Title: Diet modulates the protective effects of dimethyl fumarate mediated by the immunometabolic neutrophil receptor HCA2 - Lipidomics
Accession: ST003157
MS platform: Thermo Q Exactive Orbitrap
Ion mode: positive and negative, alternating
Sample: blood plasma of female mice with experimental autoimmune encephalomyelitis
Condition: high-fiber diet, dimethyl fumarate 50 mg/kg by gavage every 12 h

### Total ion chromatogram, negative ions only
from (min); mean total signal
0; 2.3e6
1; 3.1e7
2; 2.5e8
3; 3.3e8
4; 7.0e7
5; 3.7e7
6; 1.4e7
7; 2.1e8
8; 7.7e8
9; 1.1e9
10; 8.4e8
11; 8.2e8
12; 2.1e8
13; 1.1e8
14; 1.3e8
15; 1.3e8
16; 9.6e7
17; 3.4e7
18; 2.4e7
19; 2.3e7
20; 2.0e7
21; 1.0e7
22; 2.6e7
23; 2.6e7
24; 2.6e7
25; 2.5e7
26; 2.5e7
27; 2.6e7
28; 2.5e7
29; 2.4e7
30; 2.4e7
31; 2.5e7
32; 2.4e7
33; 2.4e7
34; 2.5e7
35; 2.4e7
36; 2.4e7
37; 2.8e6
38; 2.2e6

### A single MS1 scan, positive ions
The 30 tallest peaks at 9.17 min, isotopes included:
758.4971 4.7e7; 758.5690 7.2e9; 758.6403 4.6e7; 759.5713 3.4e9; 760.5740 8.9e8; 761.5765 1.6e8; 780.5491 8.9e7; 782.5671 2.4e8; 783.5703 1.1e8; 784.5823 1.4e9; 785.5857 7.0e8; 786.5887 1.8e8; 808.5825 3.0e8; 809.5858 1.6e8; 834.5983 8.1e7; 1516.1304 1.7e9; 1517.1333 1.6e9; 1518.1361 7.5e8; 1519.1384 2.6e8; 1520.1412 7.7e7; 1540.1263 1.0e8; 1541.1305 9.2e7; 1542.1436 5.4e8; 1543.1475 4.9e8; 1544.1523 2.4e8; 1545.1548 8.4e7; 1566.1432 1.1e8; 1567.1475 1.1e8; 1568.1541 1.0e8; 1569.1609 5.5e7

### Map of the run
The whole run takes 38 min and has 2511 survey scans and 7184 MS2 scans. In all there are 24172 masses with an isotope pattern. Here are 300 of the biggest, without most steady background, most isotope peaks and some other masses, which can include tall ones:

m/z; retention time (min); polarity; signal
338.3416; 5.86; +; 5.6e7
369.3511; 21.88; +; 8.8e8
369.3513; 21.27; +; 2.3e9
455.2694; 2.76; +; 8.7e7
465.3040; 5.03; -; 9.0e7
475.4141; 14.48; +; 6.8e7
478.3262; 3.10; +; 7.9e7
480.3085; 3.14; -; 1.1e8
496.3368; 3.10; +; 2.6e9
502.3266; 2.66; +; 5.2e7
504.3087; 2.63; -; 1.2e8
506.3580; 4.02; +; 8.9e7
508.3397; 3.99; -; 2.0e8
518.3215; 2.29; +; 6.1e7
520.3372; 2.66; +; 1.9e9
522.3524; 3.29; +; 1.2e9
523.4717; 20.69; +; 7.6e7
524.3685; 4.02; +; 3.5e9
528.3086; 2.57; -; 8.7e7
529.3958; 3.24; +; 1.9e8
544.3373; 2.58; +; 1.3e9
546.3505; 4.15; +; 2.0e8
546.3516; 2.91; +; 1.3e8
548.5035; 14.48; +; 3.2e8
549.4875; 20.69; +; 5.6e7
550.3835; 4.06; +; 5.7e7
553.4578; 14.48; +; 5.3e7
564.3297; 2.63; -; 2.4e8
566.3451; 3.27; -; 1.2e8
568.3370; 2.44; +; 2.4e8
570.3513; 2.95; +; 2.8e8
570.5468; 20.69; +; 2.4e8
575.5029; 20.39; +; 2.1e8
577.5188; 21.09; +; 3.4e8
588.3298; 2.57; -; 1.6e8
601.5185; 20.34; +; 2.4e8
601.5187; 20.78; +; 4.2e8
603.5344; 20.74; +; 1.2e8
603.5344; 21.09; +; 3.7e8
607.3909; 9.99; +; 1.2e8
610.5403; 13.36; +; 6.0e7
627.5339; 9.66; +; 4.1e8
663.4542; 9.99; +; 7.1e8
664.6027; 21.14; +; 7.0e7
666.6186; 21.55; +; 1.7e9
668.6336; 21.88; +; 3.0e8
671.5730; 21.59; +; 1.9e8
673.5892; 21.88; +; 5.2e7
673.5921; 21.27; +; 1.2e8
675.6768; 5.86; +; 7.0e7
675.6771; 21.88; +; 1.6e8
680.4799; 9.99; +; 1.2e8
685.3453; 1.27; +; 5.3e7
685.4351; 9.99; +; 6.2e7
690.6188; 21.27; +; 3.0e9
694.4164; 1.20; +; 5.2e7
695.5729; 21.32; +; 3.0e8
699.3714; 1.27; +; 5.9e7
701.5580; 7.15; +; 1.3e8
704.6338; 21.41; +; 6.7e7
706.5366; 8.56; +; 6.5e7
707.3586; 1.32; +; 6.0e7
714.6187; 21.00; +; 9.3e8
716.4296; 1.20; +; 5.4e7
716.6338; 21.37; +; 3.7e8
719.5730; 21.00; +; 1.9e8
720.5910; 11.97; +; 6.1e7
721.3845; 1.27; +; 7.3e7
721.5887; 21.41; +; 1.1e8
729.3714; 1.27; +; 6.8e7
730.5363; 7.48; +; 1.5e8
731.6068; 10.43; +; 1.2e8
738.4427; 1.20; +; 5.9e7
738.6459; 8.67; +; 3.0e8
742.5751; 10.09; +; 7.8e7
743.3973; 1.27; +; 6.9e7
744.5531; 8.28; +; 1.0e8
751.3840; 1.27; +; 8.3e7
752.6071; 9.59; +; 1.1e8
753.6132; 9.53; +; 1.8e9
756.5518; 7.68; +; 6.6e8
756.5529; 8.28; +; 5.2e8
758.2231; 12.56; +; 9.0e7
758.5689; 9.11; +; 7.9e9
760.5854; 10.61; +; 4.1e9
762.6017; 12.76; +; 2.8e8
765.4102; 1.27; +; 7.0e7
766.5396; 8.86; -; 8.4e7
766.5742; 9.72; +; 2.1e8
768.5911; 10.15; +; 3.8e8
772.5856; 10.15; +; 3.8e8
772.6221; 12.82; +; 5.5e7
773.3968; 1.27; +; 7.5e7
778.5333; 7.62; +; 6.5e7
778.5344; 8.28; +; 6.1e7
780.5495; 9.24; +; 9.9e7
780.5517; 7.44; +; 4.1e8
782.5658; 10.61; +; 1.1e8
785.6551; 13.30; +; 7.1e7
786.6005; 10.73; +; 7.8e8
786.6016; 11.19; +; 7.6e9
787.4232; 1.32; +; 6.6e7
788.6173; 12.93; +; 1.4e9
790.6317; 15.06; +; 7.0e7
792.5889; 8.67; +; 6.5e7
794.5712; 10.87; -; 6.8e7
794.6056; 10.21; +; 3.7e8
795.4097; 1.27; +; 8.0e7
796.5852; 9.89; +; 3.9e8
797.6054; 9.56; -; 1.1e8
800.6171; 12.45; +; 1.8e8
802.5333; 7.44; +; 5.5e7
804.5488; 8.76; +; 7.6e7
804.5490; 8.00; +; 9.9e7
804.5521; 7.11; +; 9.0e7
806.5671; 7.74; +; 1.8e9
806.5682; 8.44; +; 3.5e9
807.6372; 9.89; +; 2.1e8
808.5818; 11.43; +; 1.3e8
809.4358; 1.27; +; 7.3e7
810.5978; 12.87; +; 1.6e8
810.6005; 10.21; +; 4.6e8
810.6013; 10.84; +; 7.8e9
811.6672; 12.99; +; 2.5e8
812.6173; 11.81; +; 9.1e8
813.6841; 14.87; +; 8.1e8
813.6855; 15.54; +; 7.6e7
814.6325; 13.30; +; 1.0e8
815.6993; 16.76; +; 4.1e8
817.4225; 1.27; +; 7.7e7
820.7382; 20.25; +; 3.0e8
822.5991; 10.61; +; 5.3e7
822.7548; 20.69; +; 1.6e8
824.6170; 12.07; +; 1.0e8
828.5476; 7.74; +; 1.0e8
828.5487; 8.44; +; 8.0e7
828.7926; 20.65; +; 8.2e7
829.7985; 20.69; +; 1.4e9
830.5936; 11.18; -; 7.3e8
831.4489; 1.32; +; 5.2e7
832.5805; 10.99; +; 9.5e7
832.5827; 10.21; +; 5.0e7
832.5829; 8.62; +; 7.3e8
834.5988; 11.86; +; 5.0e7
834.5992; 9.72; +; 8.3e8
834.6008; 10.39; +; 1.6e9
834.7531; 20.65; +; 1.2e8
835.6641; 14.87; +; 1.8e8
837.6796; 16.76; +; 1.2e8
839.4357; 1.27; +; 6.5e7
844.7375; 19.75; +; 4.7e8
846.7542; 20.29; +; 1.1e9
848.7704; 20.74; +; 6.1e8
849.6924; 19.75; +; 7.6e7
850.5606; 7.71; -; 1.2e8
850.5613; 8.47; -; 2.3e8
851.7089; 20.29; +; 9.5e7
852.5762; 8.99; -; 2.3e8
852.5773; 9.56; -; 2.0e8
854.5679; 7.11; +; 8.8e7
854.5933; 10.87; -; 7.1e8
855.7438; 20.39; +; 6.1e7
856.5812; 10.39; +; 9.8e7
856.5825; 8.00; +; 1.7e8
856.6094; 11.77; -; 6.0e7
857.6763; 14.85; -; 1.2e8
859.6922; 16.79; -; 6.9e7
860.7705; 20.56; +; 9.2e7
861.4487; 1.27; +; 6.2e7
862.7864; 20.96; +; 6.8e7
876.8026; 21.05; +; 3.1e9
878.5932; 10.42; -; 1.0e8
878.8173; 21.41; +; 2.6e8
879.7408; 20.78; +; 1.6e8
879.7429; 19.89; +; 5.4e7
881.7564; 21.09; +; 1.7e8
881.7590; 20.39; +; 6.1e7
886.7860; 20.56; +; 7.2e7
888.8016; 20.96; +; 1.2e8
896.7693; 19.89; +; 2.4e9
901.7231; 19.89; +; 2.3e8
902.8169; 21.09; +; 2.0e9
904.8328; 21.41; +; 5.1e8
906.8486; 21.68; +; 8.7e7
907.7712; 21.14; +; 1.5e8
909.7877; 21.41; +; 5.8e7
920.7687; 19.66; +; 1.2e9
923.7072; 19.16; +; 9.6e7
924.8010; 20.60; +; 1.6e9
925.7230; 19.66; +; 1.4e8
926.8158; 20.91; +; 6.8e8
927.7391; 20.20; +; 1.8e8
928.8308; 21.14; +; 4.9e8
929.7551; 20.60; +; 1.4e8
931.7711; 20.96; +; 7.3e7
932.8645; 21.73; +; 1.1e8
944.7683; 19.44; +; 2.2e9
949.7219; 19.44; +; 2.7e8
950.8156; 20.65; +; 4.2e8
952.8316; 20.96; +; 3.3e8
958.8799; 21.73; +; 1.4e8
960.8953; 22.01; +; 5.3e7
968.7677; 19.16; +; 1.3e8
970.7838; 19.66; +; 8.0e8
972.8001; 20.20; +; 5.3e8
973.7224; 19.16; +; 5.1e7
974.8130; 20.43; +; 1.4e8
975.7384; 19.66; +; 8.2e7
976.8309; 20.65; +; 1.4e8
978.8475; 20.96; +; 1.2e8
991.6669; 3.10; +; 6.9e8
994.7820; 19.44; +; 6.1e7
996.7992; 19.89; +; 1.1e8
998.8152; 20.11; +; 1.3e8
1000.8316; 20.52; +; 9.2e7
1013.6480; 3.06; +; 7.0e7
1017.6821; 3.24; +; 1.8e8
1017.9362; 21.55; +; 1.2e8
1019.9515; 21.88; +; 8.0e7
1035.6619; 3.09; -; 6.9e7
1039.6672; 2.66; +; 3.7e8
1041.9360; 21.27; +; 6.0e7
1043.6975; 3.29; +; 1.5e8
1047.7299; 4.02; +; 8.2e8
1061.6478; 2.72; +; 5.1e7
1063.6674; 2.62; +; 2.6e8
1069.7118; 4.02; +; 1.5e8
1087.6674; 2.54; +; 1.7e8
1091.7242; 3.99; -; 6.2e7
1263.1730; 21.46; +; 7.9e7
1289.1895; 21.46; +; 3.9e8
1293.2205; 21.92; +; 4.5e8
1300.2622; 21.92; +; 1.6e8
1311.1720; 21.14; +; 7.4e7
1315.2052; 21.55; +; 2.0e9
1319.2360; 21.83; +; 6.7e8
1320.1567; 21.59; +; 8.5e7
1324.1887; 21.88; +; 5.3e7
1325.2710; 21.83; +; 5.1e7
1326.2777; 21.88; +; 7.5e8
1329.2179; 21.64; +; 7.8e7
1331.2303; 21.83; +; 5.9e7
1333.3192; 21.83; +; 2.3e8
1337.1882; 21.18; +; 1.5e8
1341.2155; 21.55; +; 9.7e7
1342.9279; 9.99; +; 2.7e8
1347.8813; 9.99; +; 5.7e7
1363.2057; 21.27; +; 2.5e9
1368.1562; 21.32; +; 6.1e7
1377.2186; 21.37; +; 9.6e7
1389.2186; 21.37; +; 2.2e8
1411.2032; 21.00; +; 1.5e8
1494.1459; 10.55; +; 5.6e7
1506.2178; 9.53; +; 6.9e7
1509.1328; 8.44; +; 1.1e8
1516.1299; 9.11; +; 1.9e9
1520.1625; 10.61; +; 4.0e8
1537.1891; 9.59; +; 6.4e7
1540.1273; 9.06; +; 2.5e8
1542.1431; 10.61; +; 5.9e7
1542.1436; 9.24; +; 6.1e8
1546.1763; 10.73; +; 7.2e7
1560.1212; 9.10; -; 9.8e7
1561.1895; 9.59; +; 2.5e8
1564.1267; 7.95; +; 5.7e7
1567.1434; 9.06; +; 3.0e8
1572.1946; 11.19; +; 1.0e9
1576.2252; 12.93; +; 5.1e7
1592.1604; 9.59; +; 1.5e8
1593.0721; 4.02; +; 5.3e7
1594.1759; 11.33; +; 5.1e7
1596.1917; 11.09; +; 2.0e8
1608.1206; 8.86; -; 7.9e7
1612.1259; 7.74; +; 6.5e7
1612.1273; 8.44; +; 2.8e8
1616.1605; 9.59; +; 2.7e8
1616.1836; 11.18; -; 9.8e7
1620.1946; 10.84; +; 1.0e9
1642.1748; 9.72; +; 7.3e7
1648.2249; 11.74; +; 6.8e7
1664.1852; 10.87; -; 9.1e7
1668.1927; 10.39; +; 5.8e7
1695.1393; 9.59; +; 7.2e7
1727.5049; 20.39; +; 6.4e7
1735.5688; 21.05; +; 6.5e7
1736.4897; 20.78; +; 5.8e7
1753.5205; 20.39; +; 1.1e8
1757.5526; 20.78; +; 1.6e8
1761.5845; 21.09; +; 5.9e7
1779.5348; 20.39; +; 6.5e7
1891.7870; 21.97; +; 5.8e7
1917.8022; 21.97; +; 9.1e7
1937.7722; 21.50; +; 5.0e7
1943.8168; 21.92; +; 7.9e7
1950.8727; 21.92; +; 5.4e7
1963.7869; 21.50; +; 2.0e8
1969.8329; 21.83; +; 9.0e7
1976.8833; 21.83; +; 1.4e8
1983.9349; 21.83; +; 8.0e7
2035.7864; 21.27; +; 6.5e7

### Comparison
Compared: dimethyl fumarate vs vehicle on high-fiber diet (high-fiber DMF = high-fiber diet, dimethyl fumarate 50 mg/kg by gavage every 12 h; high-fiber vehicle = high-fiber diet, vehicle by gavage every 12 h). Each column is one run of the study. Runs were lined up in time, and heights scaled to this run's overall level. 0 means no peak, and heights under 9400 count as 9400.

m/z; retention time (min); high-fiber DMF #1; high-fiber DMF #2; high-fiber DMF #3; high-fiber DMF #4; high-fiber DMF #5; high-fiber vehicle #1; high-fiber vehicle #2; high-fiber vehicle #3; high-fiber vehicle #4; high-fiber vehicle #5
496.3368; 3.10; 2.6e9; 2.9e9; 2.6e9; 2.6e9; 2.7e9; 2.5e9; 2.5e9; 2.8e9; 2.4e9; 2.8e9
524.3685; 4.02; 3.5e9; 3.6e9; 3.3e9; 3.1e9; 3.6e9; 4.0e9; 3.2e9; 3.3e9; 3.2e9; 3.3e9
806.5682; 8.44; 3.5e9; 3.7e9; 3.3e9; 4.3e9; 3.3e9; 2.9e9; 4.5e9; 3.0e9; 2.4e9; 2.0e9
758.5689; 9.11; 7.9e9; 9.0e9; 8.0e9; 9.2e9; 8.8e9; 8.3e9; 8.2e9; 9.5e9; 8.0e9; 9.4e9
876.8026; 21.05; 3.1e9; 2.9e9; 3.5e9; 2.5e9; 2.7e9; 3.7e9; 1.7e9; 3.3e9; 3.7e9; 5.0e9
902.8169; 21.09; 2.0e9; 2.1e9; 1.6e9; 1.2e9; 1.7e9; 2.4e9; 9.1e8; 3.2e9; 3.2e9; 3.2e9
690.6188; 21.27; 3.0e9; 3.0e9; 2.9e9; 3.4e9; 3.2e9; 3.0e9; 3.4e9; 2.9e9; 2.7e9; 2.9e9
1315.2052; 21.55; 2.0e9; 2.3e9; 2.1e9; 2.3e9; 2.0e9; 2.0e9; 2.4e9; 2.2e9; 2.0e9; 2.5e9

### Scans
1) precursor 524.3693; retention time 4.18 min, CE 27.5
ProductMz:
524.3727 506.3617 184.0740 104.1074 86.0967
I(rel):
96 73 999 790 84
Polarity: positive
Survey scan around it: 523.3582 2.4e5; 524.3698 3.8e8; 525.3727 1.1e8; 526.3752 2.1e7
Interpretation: [M+H]+ of LPC 18:0, C26H54NO7P (rule-based lipid annotation).

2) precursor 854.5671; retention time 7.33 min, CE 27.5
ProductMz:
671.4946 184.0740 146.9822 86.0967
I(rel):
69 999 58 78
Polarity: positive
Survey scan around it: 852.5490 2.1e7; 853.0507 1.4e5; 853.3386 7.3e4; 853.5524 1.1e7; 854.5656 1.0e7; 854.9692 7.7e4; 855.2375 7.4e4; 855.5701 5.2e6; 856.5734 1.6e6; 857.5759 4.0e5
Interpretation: Lipid PC 42:10 (C50H80NO8P, [M+H]+); chains and positions are not fixed. Estimated probability 0.97.

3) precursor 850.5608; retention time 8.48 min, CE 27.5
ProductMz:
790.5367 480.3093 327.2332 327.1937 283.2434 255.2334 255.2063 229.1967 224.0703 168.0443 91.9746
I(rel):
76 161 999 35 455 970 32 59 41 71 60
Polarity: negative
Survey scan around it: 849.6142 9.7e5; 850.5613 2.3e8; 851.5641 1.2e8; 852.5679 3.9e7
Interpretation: Lipid: PC 16:0_22:6 (C46H80NO8P, [M+HCOO]-).

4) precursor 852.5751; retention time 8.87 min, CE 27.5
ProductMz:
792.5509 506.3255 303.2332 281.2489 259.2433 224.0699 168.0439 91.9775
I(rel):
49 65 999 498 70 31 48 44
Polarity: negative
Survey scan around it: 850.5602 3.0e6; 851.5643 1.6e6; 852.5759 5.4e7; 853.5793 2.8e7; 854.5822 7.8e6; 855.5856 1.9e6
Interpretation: Level 3: PC 18:1_20:4 | C46H82NO8P | [M+HCOO]-. Chain lengths come from the fragments; sn-positions and double-bond positions are open.

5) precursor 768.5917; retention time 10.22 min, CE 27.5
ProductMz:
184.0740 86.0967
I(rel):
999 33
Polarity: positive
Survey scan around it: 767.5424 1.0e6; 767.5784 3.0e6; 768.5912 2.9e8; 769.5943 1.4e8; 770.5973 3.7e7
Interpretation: Lipid: PC O-36:4 (C44H82NO7P, [M+H]+).

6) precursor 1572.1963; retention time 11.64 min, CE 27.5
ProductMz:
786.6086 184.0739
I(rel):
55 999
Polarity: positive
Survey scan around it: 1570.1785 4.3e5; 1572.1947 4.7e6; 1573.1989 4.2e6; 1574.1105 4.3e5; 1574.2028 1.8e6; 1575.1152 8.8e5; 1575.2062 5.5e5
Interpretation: Lipid PC 36:2 (C44H84NO8P, [2M+H]+); chains and positions are not fixed. This ion alone may not settle the call. Estimated probability 0.90.

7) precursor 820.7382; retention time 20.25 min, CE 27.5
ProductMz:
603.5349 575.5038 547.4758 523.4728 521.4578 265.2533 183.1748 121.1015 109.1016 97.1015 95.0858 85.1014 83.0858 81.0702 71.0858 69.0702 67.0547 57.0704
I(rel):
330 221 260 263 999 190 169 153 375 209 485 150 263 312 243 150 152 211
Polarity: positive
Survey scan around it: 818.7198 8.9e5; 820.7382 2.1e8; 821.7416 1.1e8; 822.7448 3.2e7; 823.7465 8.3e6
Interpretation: triacylglycerol; TG 48:2; C51H94O6; [M+NH4]+. Sum composition; the individual chains are not resolved.

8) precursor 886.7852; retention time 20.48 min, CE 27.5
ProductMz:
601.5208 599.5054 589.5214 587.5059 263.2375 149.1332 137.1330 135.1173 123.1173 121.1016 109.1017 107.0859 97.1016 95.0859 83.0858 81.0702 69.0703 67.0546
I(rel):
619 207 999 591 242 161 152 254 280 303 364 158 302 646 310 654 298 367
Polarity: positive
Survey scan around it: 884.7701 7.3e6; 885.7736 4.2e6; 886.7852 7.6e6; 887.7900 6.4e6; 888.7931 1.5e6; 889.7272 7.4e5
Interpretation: Lipid: TG 53:4 (C56H100O6, [M+NH4]+). Sum composition; the individual chains are not resolved.

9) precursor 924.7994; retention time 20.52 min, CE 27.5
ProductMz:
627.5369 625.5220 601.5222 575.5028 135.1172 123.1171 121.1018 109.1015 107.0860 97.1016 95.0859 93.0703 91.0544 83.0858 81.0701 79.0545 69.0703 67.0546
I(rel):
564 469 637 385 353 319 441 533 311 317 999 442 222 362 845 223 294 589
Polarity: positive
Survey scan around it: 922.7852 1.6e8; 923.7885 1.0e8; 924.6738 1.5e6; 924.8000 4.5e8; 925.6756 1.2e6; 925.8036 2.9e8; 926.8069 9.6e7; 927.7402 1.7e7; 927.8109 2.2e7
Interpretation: Lipid: TG 56:6 (C59H102O6, [M+NH4]+). Only the total of carbons and double bonds is known.

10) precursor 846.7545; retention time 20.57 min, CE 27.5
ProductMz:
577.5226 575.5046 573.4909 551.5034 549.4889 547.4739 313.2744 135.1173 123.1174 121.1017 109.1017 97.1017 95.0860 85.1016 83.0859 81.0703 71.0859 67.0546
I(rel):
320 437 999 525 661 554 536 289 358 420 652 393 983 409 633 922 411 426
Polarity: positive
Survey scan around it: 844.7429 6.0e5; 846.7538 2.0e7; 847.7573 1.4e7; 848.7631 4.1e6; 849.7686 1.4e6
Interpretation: Level 3: TG 50:3 | C53H96O6 | [M+NH4]+.

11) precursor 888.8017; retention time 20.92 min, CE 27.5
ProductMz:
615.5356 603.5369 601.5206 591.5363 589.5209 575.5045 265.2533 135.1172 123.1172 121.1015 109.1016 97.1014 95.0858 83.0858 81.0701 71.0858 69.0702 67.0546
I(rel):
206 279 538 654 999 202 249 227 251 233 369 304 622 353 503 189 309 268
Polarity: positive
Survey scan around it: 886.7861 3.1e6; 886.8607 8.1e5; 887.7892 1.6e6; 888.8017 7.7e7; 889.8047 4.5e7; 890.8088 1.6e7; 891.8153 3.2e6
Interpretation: Level 3: TG 53:3 | C56H102O6 | [M+NH4]+. Sum composition; the individual chains are not resolved.

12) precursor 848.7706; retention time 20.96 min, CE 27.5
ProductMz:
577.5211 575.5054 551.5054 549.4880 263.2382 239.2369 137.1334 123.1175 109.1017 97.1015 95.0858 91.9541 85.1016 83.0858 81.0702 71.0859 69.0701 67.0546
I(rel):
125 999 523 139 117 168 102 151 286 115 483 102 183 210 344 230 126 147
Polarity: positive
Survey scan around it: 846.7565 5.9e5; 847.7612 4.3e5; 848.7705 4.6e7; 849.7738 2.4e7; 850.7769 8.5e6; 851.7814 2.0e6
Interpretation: Lipid: TG 50:2 (C53H98O6, [M+NH4]+).

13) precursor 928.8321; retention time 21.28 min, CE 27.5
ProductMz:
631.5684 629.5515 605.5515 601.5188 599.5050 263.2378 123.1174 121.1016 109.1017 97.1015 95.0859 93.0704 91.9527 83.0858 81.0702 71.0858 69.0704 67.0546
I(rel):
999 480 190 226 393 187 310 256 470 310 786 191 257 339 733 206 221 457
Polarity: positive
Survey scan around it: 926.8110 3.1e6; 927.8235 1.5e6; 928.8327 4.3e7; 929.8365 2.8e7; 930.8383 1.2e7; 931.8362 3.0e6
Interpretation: Lipid: TG 56:4 (C59H106O6, [M+NH4]+).

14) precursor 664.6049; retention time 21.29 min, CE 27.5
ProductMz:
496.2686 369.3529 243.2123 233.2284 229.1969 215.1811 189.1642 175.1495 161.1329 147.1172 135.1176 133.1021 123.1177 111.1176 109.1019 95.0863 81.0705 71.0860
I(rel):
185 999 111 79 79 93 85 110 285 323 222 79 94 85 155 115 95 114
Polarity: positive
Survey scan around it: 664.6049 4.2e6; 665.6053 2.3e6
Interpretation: Lipid: CE 18:3 (C45H74O2, [M+NH4]+).

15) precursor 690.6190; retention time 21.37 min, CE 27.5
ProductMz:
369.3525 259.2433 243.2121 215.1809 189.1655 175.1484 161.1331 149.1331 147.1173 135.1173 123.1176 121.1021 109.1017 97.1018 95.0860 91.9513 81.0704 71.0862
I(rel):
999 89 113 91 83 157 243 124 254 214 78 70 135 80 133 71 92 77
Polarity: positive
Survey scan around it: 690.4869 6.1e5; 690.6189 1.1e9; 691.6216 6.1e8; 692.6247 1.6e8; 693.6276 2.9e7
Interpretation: Lipid: CE 20:4 (C47H76O2, [M+NH4]+).

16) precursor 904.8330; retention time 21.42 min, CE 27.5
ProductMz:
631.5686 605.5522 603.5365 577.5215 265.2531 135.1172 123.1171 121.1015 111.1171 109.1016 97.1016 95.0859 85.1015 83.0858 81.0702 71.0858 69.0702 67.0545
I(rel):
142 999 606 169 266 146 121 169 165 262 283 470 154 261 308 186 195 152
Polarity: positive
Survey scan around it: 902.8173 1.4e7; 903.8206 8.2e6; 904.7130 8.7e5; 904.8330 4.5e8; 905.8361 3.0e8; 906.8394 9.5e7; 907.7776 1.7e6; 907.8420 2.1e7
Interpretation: triacylglycerol; TG 54:2; C57H106O6; [M+NH4]+.

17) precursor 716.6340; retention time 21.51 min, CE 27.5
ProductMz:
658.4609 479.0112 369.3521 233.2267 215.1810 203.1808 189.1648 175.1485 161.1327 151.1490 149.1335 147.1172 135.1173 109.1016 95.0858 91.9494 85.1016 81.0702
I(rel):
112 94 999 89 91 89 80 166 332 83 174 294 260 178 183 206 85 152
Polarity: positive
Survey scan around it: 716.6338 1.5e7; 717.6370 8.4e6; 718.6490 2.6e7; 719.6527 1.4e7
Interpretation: cholesteryl ester; CE 22:5; C49H78O2; [M+NH4]+.

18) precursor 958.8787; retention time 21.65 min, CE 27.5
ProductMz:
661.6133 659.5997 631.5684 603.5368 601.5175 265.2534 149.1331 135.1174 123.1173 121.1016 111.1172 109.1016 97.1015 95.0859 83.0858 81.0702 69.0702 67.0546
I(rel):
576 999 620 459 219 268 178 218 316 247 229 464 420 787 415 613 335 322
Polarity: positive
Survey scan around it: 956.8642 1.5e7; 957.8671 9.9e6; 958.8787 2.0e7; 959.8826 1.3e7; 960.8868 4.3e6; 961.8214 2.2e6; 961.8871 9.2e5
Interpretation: [M+NH4]+ of TG 58:3, C61H112O6 (rule-based lipid annotation). Only the total of carbons and double bonds is known.

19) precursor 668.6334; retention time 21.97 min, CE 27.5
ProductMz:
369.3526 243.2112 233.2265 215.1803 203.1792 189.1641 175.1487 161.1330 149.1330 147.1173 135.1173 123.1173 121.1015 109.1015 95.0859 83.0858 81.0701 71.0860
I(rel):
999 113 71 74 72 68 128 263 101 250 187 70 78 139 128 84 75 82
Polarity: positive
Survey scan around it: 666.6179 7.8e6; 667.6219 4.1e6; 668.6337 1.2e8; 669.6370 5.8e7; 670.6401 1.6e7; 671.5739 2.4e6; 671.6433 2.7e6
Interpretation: Level 3: CE 18:1 | C45H78O2 | [M+NH4]+. Double-bond position and branching are not determined.

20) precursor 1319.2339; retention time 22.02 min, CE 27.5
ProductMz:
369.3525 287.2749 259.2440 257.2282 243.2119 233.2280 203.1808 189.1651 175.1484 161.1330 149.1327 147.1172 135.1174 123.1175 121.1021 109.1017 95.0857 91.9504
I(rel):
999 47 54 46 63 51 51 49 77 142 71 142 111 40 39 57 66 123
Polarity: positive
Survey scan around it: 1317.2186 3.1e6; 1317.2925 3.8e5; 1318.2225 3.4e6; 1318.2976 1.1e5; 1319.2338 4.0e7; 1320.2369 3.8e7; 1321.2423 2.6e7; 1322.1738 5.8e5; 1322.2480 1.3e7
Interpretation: Comes out with scan 19, and together they fit one molecule, C45H78O2, as [M+NH4]+ there and [2M+NH4]+ here. Probably CE 18:1, C45H78O2, as [2M+NH4]+. This ion alone may not settle the call. Estimated probability 0.71.

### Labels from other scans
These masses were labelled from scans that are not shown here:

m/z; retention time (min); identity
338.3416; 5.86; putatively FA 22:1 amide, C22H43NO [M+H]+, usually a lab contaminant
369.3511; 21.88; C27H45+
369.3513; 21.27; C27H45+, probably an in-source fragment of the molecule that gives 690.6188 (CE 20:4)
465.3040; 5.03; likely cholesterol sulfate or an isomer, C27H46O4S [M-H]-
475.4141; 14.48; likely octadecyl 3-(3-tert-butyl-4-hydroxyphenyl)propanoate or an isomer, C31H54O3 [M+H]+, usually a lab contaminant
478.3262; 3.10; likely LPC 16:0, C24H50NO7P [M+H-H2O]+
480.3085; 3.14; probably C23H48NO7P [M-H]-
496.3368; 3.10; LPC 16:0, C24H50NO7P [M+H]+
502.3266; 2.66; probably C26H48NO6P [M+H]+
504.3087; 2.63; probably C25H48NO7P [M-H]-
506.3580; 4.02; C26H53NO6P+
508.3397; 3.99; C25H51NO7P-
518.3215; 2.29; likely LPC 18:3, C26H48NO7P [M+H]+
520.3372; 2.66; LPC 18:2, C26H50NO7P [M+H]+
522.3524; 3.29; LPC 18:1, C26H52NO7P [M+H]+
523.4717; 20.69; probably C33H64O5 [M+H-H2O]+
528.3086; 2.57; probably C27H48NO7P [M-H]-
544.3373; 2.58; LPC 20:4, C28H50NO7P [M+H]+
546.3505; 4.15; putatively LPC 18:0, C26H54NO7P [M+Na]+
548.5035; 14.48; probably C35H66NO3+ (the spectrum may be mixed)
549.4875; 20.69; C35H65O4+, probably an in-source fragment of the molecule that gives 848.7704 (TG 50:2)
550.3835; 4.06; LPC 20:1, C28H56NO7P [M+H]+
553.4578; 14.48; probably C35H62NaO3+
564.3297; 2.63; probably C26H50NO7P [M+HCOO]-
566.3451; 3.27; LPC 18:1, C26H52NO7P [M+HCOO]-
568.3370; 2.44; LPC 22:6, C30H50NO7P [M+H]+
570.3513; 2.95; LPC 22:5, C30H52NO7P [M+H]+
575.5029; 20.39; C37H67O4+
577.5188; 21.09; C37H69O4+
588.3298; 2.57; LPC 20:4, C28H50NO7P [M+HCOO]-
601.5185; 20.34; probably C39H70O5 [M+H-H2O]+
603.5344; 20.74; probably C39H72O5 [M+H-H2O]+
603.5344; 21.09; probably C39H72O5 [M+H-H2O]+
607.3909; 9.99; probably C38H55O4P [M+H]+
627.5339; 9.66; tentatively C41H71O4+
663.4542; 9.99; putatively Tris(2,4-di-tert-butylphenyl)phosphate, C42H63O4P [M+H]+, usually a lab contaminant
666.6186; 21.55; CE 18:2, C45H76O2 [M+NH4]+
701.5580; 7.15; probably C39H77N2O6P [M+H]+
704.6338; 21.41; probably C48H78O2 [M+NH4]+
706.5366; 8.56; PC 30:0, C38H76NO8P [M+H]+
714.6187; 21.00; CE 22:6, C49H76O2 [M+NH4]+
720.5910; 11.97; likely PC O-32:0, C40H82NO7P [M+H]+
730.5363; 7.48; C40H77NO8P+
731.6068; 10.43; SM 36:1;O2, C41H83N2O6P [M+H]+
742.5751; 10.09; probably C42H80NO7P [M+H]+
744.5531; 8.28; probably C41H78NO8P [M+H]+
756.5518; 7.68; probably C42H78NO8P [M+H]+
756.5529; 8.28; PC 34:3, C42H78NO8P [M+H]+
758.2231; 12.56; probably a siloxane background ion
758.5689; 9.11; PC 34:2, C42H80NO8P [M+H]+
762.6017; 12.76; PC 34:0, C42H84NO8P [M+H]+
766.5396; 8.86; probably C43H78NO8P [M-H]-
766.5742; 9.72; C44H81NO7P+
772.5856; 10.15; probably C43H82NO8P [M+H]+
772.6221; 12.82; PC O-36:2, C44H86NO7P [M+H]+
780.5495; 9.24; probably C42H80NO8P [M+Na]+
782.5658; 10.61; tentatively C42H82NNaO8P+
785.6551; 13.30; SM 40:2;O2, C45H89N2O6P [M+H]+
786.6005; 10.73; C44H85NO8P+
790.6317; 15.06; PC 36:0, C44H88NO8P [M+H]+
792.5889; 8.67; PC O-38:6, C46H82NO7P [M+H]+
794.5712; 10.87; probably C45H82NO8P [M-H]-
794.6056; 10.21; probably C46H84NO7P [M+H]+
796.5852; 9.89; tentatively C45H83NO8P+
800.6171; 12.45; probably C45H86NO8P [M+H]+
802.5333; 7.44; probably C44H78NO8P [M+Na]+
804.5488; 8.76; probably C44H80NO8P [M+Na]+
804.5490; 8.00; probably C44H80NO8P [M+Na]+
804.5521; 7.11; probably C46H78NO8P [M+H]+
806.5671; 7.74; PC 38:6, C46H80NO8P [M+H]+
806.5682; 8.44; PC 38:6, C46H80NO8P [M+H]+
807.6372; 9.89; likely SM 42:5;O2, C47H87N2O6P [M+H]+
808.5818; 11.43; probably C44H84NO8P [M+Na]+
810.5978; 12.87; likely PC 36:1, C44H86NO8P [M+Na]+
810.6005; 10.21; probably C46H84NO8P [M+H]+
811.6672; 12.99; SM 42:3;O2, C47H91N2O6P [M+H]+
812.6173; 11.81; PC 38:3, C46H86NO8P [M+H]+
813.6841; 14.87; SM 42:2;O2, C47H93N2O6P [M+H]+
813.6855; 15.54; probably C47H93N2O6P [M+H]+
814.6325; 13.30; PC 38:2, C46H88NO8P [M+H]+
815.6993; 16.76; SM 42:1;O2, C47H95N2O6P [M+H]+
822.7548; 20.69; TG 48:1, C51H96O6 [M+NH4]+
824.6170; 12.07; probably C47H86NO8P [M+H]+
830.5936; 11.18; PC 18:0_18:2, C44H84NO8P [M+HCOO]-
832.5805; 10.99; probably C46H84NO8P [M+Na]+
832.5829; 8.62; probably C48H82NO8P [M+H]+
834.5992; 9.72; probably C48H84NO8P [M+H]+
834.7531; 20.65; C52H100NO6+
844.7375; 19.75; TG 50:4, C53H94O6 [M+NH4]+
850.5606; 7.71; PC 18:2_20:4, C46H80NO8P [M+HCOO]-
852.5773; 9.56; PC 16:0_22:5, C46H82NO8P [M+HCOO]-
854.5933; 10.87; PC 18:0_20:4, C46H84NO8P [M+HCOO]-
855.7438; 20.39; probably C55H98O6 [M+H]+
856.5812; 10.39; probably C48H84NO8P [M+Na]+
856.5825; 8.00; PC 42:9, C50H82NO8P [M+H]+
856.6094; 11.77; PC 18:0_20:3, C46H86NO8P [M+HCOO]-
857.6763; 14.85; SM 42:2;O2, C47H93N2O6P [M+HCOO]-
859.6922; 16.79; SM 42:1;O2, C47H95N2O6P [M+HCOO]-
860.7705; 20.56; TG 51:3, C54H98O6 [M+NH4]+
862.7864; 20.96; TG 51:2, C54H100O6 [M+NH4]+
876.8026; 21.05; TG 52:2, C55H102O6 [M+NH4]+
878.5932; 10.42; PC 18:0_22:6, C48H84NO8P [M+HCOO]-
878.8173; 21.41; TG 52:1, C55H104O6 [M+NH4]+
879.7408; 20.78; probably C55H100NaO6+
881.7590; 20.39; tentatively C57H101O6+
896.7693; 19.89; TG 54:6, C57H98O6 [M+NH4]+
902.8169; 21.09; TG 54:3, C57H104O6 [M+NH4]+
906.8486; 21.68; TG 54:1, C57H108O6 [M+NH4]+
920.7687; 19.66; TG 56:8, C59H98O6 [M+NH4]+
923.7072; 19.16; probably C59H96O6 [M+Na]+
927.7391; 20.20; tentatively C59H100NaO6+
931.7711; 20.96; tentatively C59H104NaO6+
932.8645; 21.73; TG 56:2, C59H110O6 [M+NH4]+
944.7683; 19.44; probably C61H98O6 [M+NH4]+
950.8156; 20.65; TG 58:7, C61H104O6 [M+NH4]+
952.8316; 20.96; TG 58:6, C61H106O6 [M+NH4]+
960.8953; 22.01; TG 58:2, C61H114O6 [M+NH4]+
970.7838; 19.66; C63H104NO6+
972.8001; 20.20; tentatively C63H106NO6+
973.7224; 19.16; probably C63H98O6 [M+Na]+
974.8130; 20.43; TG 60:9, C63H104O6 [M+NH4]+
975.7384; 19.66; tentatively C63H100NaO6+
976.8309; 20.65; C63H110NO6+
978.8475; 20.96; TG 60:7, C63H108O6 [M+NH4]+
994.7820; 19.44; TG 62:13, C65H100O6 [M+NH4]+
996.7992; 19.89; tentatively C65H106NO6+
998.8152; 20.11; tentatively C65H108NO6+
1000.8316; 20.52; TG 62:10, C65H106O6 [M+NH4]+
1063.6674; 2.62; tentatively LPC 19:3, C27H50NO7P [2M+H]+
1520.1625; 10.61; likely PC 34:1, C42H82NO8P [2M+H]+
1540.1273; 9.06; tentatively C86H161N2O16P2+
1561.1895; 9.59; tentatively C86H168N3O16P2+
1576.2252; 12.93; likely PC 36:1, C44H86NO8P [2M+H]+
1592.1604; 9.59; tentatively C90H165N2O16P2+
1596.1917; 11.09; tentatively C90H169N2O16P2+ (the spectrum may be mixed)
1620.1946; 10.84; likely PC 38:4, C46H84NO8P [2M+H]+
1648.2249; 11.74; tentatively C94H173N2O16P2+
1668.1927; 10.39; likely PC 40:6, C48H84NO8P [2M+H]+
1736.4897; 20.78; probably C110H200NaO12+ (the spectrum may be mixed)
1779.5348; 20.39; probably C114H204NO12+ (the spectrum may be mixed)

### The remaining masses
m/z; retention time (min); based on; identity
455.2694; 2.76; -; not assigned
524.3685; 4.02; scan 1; LPC 18:0, C26H54NO7P [M+H]+
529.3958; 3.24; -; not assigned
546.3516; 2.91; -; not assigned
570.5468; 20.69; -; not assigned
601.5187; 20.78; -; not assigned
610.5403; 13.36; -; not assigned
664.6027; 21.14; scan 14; CE 18:3, C45H74O2 [M+NH4]+
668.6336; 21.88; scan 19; CE 18:1, C45H78O2 [M+NH4]+
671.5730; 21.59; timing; probably [M+Na]+ of the molecule that gives 666.6186 (CE 18:2)
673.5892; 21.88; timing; probably [M+Na]+ of the molecule that gives 668.6336 (CE 18:1)
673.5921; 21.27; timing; probably [M+H]+ of the molecule that gives 690.6188 (CE 20:4)
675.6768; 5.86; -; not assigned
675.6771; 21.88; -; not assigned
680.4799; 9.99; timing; probably [M+NH4]+ of the molecule that gives 663.4542 (putatively Tris(2,4-di-tert-butylphenyl)phosphate), usually a lab contaminant
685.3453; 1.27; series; likely an ethoxylated polymer, one of a series 44.026 Da apart in neutral mass
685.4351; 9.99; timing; probably [M+Na]+ of the molecule that gives 663.4542 (putatively Tris(2,4-di-tert-butylphenyl)phosphate), usually a lab contaminant
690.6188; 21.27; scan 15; CE 20:4, C47H76O2 [M+NH4]+
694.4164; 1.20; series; likely an ethoxylated polymer, one of a series 44.026 Da apart in neutral mass
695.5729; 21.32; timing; probably [M+Na]+ of the molecule that gives 690.6188 (CE 20:4)
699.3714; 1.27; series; likely an ethoxylated polymer, one of a series 44.026 Da apart in neutral mass
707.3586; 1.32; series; likely an ethoxylated polymer, one of a series 44.026 Da apart in neutral mass
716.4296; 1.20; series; likely an ethoxylated polymer, one of a series 44.026 Da apart in neutral mass
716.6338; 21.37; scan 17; CE 22:5, C49H78O2 [M+NH4]+
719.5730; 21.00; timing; probably [M+Na]+ of the molecule that gives 714.6187 (CE 22:6)
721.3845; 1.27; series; likely an ethoxylated polymer, one of a series 44.026 Da apart in neutral mass
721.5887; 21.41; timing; probably [M+Na]+ of the molecule that gives 716.6338 (CE 22:5)
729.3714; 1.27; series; likely an ethoxylated polymer, one of a series 44.026 Da apart in neutral mass
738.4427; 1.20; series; likely an ethoxylated polymer, one of a series 44.026 Da apart in neutral mass
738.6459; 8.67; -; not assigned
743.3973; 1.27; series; likely an ethoxylated polymer, one of a series 44.026 Da apart in neutral mass
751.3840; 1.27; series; likely an ethoxylated polymer, one of a series 44.026 Da apart in neutral mass
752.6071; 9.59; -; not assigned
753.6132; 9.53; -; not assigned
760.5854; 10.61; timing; probably [M+H]+ of the molecule that gives 1520.1625 (likely PC 34:1)
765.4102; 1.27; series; likely an ethoxylated polymer, one of a series 44.026 Da apart in neutral mass
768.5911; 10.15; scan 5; PC O-36:4, C44H82NO7P [M+H]+
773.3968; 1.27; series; likely an ethoxylated polymer, one of a series 44.026 Da apart in neutral mass
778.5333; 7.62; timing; probably [M+Na]+ of the molecule that gives 756.5518 (C42H78NO8P)
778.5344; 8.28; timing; probably [M+Na]+ of the molecule that gives 756.5529 (PC 34:3)
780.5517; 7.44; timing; probably [M+H]+ of the molecule that gives 802.5333 (C44H78NO8P)
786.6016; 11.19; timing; probably [M+H]+ of the molecule that gives 1572.1946 (likely PC 36:2)
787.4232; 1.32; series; likely an ethoxylated polymer, one of a series 44.026 Da apart in neutral mass
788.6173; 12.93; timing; probably [M+H]+ of the molecule that gives 810.5978 (likely PC 36:1)
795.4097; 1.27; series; likely an ethoxylated polymer, one of a series 44.026 Da apart in neutral mass
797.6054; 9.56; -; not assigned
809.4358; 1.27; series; likely an ethoxylated polymer, one of a series 44.026 Da apart in neutral mass
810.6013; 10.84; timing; probably [M+H]+ of the molecule that gives 1620.1946 (likely PC 38:4)
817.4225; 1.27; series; likely an ethoxylated polymer, one of a series 44.026 Da apart in neutral mass
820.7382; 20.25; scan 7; TG 48:2, C51H94O6 [M+NH4]+
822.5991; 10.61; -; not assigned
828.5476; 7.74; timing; probably [M+Na]+ of the molecule that gives 806.5671 (PC 38:6)
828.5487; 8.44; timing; probably [M+Na]+ of the molecule that gives 806.5682 (PC 38:6)
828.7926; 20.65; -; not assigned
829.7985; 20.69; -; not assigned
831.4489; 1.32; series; likely an ethoxylated polymer, one of a series 44.026 Da apart in neutral mass
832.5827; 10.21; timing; probably [M+Na]+ of the molecule that gives 810.6005 (C46H84NO8P)
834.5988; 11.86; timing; probably [M+Na]+ of the molecule that gives 812.6173 (PC 38:3)
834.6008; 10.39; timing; probably [M+H]+ of the molecule that gives 1668.1927 (likely PC 40:6)
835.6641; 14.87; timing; probably [M+Na]+ of the molecule that gives 813.6841 (SM 42:2;O2)
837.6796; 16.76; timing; probably [M+Na]+ of the molecule that gives 815.6993 (SM 42:1;O2)
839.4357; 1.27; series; likely an ethoxylated polymer, one of a series 44.026 Da apart in neutral mass
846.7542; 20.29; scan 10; TG 50:3, C53H96O6 [M+NH4]+
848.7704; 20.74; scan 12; TG 50:2, C53H98O6 [M+NH4]+
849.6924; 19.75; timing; probably [M+Na]+ of the molecule that gives 844.7375 (TG 50:4)
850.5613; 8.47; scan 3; PC 16:0_22:6, C46H80NO8P [M+HCOO]-
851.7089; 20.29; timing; probably [M+Na]+ of the molecule that gives 846.7542 (TG 50:3)
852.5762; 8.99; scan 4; PC 18:1_20:4, C46H82NO8P [M+HCOO]-
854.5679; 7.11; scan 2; PC 42:10, C50H80NO8P [M+H]+
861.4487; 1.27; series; likely an ethoxylated polymer, one of a series 44.026 Da apart in neutral mass
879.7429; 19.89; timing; probably [M+H]+ of the molecule that gives 896.7693 (TG 54:6)
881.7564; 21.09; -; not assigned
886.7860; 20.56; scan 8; TG 53:4, C56H100O6 [M+NH4]+
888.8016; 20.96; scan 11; TG 53:3, C56H102O6 [M+NH4]+
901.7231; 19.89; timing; probably [M+Na]+ of the molecule that gives 896.7693 (TG 54:6)
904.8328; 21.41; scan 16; TG 54:2, C57H106O6 [M+NH4]+
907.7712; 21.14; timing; probably [M+Na]+ of the molecule that gives 902.8169 (TG 54:3)
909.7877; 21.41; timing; probably [M+Na]+ of the molecule that gives 904.8328 (TG 54:2)
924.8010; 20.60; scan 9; TG 56:6, C59H102O6 [M+NH4]+
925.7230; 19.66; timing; probably [M+Na]+ of the molecule that gives 920.7687 (TG 56:8)
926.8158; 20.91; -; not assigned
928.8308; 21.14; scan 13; TG 56:4, C59H106O6 [M+NH4]+
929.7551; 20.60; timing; probably [M+Na]+ of the molecule that gives 924.8010 (TG 56:6)
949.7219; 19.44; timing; probably [M+Na]+ of the molecule that gives 944.7683 (C61H98O6)
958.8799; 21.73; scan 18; TG 58:3, C61H112O6 [M+NH4]+
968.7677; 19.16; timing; probably [M+NH4]+ of the molecule that gives 973.7224 (C63H98O6)
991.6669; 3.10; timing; probably [2M+H]+ of the molecule that gives 496.3368 (LPC 16:0)
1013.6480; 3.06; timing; probably [2M+Na]+ of the molecule that gives 496.3368 (LPC 16:0)
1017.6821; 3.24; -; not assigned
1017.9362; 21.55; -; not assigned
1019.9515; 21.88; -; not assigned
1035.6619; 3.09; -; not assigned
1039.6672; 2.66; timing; probably [2M+H]+ of the molecule that gives 520.3372 (LPC 18:2)
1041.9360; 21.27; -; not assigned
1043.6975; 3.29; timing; probably [2M+H]+ of the molecule that gives 522.3524 (LPC 18:1)
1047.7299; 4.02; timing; probably [2M+H]+ of the molecule that gives 524.3685 (LPC 18:0)
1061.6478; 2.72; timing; probably [2M+Na]+ of the molecule that gives 520.3372 (LPC 18:2)
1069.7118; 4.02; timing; probably [2M+Na]+ of the molecule that gives 524.3685 (LPC 18:0)
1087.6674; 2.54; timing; probably [2M+H]+ of the molecule that gives 544.3373 (LPC 20:4)
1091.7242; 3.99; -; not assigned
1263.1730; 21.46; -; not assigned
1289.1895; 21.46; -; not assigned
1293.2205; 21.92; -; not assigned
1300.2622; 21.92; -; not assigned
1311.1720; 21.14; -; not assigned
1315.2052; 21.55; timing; probably [2M+NH4]+ of the molecule that gives 666.6186 (CE 18:2)
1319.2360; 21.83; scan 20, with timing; probably [2M+NH4]+ of the molecule that gives 668.6336 (CE 18:1)
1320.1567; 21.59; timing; probably [2M+Na]+ of the molecule that gives 666.6186 (CE 18:2)
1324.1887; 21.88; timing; probably [2M+Na]+ of the molecule that gives 668.6336 (CE 18:1)
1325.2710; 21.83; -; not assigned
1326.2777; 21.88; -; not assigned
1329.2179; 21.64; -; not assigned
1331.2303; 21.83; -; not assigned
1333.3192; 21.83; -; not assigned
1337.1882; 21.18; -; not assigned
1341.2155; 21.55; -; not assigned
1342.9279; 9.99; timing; probably [2M+NH4]+ of the molecule that gives 663.4542 (putatively Tris(2,4-di-tert-butylphenyl)phosphate), usually a lab contaminant
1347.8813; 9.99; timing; probably [2M+Na]+ of the molecule that gives 663.4542 (putatively Tris(2,4-di-tert-butylphenyl)phosphate), usually a lab contaminant
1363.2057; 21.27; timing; probably [2M+NH4]+ of the molecule that gives 690.6188 (CE 20:4)
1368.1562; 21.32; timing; probably [2M+Na]+ of the molecule that gives 690.6188 (CE 20:4)
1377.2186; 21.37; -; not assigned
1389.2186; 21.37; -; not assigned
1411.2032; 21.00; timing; probably [2M+NH4]+ of the molecule that gives 714.6187 (CE 22:6)
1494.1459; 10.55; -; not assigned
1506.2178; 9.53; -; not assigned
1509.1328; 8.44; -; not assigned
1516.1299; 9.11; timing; probably [2M+H]+ of the molecule that gives 758.5689 (PC 34:2)
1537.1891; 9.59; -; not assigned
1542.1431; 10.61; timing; probably [2M+Na]+ of the molecule that gives 1520.1625 (likely PC 34:1)
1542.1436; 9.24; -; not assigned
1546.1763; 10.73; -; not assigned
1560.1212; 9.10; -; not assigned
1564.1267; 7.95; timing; probably [2M+H]+ of the molecule that gives 804.5490 (C44H80NO8P)
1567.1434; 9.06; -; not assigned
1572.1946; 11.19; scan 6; likely PC 36:2, C44H84NO8P [2M+H]+
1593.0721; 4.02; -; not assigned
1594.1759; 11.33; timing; probably [2M+Na]+ of the molecule that gives 808.5818 (C44H84NO8P)
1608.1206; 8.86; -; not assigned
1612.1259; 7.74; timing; probably [2M+H]+ of the molecule that gives 806.5671 (PC 38:6)
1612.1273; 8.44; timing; probably [2M+H]+ of the molecule that gives 806.5682 (PC 38:6)
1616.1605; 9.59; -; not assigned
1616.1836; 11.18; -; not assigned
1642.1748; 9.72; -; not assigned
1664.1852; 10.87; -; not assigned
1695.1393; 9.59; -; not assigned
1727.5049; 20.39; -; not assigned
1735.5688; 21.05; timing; probably [2M+NH4]+ of the molecule that gives 876.8026 (TG 52:2)
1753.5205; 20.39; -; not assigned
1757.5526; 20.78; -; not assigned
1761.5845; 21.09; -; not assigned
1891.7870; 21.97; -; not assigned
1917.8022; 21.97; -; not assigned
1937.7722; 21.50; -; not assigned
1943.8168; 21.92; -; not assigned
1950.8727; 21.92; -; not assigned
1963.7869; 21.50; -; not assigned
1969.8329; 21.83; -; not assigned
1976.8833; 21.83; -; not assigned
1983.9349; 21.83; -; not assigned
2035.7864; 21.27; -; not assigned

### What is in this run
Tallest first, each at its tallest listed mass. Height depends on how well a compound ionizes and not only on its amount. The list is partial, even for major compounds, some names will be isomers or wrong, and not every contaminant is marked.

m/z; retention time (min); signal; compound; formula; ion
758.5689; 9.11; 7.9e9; PC 34:2; C42H80NO8P; [M+H]+
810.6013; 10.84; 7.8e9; likely PC 38:4; C46H84NO8P; probably [M+H]+
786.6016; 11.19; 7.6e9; likely PC 36:2; C44H84NO8P; probably [M+H]+
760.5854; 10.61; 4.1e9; likely PC 34:1; C42H82NO8P; probably [M+H]+
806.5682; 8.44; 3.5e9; PC 38:6; C46H80NO8P; [M+H]+
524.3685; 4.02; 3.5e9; LPC 18:0; C26H54NO7P; [M+H]+
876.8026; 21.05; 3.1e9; TG 52:2; C55H102O6; [M+NH4]+
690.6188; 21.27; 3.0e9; CE 20:4; C47H76O2; [M+NH4]+
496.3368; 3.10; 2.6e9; LPC 16:0; C24H50NO7P; [M+H]+
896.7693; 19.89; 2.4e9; TG 54:6; C57H98O6; [M+NH4]+
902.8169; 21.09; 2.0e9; TG 54:3; C57H104O6; [M+NH4]+
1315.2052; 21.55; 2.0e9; CE 18:2; C45H76O2; probably [2M+NH4]+
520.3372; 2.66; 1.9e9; LPC 18:2; C26H50NO7P; [M+H]+
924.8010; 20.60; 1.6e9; TG 56:6; C59H102O6; [M+NH4]+
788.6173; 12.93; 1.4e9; likely PC 36:1; C44H86NO8P; probably [M+H]+
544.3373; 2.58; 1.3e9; LPC 20:4; C28H50NO7P; [M+H]+
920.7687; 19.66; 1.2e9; TG 56:8; C59H98O6; [M+NH4]+
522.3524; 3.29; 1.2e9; LPC 18:1; C26H52NO7P; [M+H]+
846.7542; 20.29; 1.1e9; TG 50:3; C53H96O6; [M+NH4]+
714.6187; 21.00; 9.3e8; CE 22:6; C49H76O2; [M+NH4]+
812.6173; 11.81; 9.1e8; PC 38:3; C46H86NO8P; [M+H]+
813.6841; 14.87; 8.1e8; SM 42:2;O2; C47H93N2O6P; [M+H]+
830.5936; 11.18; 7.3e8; PC 18:0_18:2; C44H84NO8P; [M+HCOO]-
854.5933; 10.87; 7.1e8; PC 18:0_20:4; C46H84NO8P; [M+HCOO]-
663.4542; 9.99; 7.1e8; putatively Tris(2,4-di-tert-butylphenyl)phosphate, usually a lab contaminant; C42H63O4P; [M+H]+
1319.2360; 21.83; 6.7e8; CE 18:1; C45H78O2; probably [2M+NH4]+
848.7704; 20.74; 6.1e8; TG 50:2; C53H98O6; [M+NH4]+
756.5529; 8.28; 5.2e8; PC 34:3; C42H78NO8P; [M+H]+
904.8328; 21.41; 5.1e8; TG 54:2; C57H106O6; [M+NH4]+
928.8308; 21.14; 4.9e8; TG 56:4; C59H106O6; [M+NH4]+
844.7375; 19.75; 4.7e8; TG 50:4; C53H94O6; [M+NH4]+
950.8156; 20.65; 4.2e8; TG 58:7; C61H104O6; [M+NH4]+
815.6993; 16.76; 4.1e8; SM 42:1;O2; C47H95N2O6P; [M+H]+
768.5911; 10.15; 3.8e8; PC O-36:4; C44H82NO7P; [M+H]+
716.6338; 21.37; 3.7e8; CE 22:5; C49H78O2; [M+NH4]+
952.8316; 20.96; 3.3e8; TG 58:6; C61H106O6; [M+NH4]+
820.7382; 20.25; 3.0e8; TG 48:2; C51H94O6; [M+NH4]+
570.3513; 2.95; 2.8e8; LPC 22:5; C30H52NO7P; [M+H]+
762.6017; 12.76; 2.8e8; PC 34:0; C42H84NO8P; [M+H]+
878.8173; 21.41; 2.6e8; TG 52:1; C55H104O6; [M+NH4]+
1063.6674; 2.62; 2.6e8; tentatively LPC 19:3; C27H50NO7P; [2M+H]+
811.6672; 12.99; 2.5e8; SM 42:3;O2; C47H91N2O6P; [M+H]+
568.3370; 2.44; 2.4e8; LPC 22:6; C30H50NO7P; [M+H]+
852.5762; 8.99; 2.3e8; PC 18:1_20:4; C46H82NO8P; [M+HCOO]-
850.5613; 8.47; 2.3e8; PC 16:0_22:6; C46H80NO8P; [M+HCOO]-
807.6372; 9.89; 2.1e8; likely SM 42:5;O2; C47H87N2O6P; [M+H]+
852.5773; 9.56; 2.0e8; PC 16:0_22:5; C46H82NO8P; [M+HCOO]-
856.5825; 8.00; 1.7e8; PC 42:9; C50H82NO8P; [M+H]+
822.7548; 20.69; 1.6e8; TG 48:1; C51H96O6; [M+NH4]+
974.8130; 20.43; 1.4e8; TG 60:9; C63H104O6; [M+NH4]+
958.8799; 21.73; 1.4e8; TG 58:3; C61H112O6; [M+NH4]+
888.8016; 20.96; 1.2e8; TG 53:3; C56H102O6; [M+NH4]+
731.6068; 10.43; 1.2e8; SM 36:1;O2; C41H83N2O6P; [M+H]+
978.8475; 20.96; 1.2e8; TG 60:7; C63H108O6; [M+NH4]+
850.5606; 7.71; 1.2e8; PC 18:2_20:4; C46H80NO8P; [M+HCOO]-
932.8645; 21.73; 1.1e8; TG 56:2; C59H110O6; [M+NH4]+
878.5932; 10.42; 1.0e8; PC 18:0_22:6; C48H84NO8P; [M+HCOO]-
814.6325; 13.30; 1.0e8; PC 38:2; C46H88NO8P; [M+H]+
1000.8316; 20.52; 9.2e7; TG 62:10; C65H106O6; [M+NH4]+
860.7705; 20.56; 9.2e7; TG 51:3; C54H98O6; [M+NH4]+
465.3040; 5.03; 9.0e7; likely cholesterol sulfate or an isomer; C27H46O4S; [M-H]-
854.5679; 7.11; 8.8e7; PC 42:10; C50H80NO8P; [M+H]+
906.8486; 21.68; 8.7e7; TG 54:1; C57H108O6; [M+NH4]+
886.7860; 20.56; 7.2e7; TG 53:4; C56H100O6; [M+NH4]+
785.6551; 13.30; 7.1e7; SM 40:2;O2; C45H89N2O6P; [M+H]+
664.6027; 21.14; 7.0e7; CE 18:3; C45H74O2; [M+NH4]+

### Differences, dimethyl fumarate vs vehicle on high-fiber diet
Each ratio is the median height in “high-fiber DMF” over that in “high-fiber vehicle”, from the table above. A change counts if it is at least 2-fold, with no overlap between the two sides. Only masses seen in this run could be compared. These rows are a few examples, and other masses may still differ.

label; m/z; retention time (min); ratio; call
PC 38:6, C46H80NO8P [M+H]+; 806.5682; 8.44; 1.2; no clear change
LPC 18:0, C26H54NO7P [M+H]+; 524.3685; 4.02; 1.1; no clear change
PC 34:2, C42H80NO8P [M+H]+; 758.5689; 9.11; 1.1; no clear change
LPC 16:0, C24H50NO7P [M+H]+; 496.3368; 3.10; 1; no clear change
CE 20:4, C47H76O2 [M+NH4]+; 690.6188; 21.27; 1; no clear change
probably [2M+NH4]+ of the molecule that gives 666.6186 (CE 18:2); 1315.2052; 21.55; 0.95; no clear change
TG 52:2, C55H102O6 [M+NH4]+; 876.8026; 21.05; 0.78; no clear change
TG 54:3, C57H104O6 [M+NH4]+; 902.8169; 21.09; 0.53; no clear change